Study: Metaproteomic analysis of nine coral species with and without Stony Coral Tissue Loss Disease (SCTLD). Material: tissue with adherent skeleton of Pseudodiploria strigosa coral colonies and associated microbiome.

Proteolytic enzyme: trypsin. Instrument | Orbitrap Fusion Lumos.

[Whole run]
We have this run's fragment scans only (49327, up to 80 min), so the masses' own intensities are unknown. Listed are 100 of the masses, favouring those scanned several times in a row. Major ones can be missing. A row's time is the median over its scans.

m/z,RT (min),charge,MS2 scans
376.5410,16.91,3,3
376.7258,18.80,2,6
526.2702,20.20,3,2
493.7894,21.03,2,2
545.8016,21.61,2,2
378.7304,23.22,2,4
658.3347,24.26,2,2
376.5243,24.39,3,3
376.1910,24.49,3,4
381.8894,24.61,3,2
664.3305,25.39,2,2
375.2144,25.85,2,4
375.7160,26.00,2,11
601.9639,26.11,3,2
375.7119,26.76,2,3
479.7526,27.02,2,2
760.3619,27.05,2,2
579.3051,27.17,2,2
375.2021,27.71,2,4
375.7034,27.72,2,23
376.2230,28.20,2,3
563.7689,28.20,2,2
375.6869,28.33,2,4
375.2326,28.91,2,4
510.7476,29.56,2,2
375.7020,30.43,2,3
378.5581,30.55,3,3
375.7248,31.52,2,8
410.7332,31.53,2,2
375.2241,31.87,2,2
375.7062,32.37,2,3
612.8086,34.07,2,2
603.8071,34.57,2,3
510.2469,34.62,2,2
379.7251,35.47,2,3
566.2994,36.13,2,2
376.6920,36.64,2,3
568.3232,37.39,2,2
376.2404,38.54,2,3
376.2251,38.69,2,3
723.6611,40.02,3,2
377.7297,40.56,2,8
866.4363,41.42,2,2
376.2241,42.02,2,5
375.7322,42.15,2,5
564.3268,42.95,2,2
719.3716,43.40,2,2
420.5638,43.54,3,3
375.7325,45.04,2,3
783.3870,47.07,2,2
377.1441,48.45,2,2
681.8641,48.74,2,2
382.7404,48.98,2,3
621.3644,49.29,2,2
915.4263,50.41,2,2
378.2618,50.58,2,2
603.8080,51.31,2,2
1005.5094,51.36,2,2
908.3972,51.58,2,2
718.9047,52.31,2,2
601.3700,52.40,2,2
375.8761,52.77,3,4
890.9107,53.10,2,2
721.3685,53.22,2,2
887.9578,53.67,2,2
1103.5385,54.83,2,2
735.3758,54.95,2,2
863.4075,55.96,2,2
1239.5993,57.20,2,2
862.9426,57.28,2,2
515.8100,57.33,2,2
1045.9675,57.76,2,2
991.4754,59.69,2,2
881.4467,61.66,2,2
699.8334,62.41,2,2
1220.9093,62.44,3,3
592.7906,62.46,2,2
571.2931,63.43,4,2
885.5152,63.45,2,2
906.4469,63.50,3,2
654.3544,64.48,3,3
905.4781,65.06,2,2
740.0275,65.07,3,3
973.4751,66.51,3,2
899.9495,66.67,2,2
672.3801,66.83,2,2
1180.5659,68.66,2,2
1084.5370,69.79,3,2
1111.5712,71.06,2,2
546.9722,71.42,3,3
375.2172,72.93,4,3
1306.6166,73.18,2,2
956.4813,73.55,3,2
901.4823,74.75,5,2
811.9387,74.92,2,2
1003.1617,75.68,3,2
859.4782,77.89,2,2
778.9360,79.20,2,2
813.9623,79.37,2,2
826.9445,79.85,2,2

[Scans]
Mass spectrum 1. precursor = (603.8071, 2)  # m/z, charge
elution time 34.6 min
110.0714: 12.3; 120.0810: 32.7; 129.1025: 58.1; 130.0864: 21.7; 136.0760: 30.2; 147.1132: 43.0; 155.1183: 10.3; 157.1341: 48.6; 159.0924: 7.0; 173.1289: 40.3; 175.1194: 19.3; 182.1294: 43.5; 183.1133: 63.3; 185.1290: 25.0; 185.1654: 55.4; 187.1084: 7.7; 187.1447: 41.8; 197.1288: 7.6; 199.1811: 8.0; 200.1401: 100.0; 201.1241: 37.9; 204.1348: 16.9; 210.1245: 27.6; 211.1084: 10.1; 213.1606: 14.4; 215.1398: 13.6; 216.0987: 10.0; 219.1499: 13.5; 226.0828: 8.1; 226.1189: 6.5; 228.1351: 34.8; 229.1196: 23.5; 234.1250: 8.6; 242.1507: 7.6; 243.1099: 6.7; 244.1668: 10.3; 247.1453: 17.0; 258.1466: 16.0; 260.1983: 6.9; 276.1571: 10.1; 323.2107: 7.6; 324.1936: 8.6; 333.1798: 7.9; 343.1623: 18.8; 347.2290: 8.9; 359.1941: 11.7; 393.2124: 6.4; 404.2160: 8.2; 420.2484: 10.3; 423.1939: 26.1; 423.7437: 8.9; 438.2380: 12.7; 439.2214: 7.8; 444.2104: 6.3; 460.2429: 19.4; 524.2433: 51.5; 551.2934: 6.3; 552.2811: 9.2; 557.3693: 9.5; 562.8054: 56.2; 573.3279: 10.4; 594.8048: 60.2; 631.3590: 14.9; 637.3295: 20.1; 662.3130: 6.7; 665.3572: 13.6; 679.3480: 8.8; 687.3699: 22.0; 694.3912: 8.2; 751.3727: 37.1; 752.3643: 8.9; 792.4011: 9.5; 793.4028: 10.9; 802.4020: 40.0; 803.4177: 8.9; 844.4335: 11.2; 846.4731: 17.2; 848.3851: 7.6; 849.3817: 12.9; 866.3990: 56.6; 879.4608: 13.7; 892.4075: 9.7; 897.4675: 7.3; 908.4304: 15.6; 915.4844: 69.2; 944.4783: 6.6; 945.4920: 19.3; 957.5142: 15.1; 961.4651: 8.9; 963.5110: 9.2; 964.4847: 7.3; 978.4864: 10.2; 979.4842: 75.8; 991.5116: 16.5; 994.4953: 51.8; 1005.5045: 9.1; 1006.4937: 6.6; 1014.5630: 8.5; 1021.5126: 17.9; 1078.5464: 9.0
Putative peptide: QVLDNLTM(+15.99)EK
Est. probability: 99%
Ions assigned:
a2	200.1401
y8	979.4842
y8-CH4SO	915.4844
precursor-H2O²⁺	594.8048
y1-H2O	129.1025
y7	866.3990
y4	524.2433
y1	147.1132
y7-CH4SO	802.4020
y6	751.3727
b2	228.1351
b2-H2O	210.1245
y3	423.1939
y6-CH4SO	687.3699
y1-NH3	130.0864
y5	637.3295
y4-CH4SO	460.2429
int LDN	343.1623
y2-H2O	258.1466
y7-NH3	849.3817
b4-H2O	438.2380
y3-CH4SO	359.1941
y5-CH4SO	573.3279
b2-NH3	211.1084
y2	276.1571
b5-H2O	552.2811
y9	1078.5464
y8-H2O	961.4651
b3-NH3	324.1936
b4-NH3	439.2214
y7-H2O	848.3851
b3-H2O	323.2107
int DNLT	444.2104

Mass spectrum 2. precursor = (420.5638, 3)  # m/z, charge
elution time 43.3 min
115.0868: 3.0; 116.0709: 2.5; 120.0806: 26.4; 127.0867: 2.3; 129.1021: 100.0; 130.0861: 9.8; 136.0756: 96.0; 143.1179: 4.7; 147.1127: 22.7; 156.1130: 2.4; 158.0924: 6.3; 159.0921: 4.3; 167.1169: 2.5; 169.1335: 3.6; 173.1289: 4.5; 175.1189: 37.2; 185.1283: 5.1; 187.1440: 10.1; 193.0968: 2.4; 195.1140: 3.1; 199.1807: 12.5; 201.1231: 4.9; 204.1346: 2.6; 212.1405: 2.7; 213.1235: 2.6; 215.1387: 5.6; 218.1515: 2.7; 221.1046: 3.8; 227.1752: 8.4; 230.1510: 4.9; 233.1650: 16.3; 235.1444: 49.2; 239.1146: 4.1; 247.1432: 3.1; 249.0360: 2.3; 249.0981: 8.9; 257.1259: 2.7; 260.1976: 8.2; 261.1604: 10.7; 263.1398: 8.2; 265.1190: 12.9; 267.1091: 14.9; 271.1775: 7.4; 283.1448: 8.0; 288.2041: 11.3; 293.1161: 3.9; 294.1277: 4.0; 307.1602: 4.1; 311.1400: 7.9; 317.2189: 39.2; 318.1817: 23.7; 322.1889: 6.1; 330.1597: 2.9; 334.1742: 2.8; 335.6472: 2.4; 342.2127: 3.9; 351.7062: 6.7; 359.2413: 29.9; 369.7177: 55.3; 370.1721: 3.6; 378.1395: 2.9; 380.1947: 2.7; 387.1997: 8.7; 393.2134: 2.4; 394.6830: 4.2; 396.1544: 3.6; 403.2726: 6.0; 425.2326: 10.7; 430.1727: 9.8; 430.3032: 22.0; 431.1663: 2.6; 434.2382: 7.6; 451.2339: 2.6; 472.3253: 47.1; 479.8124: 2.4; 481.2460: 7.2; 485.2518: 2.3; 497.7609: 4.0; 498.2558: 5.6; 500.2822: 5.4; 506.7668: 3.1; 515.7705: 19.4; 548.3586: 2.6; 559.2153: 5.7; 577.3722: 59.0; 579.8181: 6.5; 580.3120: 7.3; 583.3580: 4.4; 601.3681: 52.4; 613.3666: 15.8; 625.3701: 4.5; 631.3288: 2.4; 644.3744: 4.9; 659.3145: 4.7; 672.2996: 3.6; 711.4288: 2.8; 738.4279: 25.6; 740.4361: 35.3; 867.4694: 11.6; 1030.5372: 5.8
Putative peptide: TKYEHELALR
Est. probability: 99%
Ions assigned:
Imm-Y	136.0756
y6²⁺	369.7177
y5	601.3681
y4	472.3253
y1	175.1189
y3	359.2413
y6	738.4279
y8²⁺	515.7705
y7	867.4694
y2	288.2041
y7-H2O²⁺	425.2326
int YEH	430.1727
y7²⁺	434.2382
y2-NH3	271.1775
y9²⁺	579.8181
y1-NH3	158.0924
y8	1030.5372
int YEHE	559.2153
b2	230.1510
b5	659.3145
y5-H2O	583.3580
b6²⁺	394.6830
y3-NH3	342.2127
int EHE	396.1544
y8-H2O²⁺	506.7668
int EHE-H2O	378.1395
b5²⁺	330.1597
int HEL	380.1947
b2-H2O	212.1405
b2-NH3	213.1235
int HELA	451.2339
b3	393.2134

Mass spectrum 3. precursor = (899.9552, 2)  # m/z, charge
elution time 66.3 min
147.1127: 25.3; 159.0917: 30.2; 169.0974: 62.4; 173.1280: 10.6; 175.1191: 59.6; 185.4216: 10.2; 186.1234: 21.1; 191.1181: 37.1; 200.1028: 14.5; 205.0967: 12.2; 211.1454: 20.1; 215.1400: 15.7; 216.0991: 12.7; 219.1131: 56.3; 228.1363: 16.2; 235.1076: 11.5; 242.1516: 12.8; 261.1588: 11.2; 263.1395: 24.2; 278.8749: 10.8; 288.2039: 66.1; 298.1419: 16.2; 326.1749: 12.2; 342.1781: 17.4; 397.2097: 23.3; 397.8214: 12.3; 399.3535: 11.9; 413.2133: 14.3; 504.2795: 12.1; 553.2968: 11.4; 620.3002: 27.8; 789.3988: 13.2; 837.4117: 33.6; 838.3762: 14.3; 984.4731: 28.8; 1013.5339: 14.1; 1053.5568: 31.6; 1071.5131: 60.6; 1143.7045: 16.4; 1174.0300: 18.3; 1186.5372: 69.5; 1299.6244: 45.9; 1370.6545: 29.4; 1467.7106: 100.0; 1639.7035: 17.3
Putative peptide: AFIPAIDSFGFETDLR
Est. probability: 99%
Ions assigned:
y13	1467.7106
y10	1186.5372
y2	288.2039
int PA	169.0974
y9	1071.5131
y1	175.1191
b2	219.1131
y11	1299.6244
a2	191.1181
y7	837.4117
y12	1370.6545
y8	984.4731
int PAID	397.2097
int IP	211.1454
int FG	205.0967
y4	504.2795
int SF	235.1076
int FI	261.1588

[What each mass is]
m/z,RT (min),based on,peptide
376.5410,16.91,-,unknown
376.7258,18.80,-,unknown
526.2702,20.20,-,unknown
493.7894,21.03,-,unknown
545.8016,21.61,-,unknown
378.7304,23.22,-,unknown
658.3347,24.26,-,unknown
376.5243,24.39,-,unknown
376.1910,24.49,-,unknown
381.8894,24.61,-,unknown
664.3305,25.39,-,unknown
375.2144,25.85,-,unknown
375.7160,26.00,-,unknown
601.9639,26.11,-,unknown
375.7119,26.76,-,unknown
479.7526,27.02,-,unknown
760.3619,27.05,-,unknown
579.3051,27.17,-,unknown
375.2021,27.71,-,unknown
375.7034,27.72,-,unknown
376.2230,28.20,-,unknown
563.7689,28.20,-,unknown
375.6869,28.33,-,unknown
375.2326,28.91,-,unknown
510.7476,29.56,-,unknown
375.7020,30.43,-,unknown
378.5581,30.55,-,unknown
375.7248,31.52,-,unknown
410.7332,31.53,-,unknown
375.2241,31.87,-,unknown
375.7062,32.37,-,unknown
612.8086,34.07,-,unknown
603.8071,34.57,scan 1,QVLDNLTM(+15.99)EK
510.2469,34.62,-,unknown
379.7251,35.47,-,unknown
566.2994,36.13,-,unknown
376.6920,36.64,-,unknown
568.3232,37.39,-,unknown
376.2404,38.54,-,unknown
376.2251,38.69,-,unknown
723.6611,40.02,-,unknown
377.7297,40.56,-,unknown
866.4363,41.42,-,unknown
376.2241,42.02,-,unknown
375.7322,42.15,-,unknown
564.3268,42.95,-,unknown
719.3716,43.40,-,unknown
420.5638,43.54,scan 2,TKYEHELALR
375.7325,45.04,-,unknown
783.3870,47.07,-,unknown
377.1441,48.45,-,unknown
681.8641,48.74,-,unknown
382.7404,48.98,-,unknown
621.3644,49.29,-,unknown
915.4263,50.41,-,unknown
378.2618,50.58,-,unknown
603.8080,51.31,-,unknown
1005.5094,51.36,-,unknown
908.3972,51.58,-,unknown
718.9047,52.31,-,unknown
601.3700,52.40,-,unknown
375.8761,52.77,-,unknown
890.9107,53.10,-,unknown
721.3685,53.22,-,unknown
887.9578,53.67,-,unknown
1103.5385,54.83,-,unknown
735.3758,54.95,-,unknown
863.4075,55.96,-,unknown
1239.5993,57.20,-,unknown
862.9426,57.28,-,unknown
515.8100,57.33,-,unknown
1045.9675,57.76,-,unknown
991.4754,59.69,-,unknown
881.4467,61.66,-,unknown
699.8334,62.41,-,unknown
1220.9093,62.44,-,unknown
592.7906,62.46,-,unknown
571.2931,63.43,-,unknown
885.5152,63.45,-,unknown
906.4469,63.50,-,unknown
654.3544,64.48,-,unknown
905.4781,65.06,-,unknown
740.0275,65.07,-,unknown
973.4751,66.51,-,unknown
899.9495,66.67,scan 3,AFIPAIDSFGFETDLR
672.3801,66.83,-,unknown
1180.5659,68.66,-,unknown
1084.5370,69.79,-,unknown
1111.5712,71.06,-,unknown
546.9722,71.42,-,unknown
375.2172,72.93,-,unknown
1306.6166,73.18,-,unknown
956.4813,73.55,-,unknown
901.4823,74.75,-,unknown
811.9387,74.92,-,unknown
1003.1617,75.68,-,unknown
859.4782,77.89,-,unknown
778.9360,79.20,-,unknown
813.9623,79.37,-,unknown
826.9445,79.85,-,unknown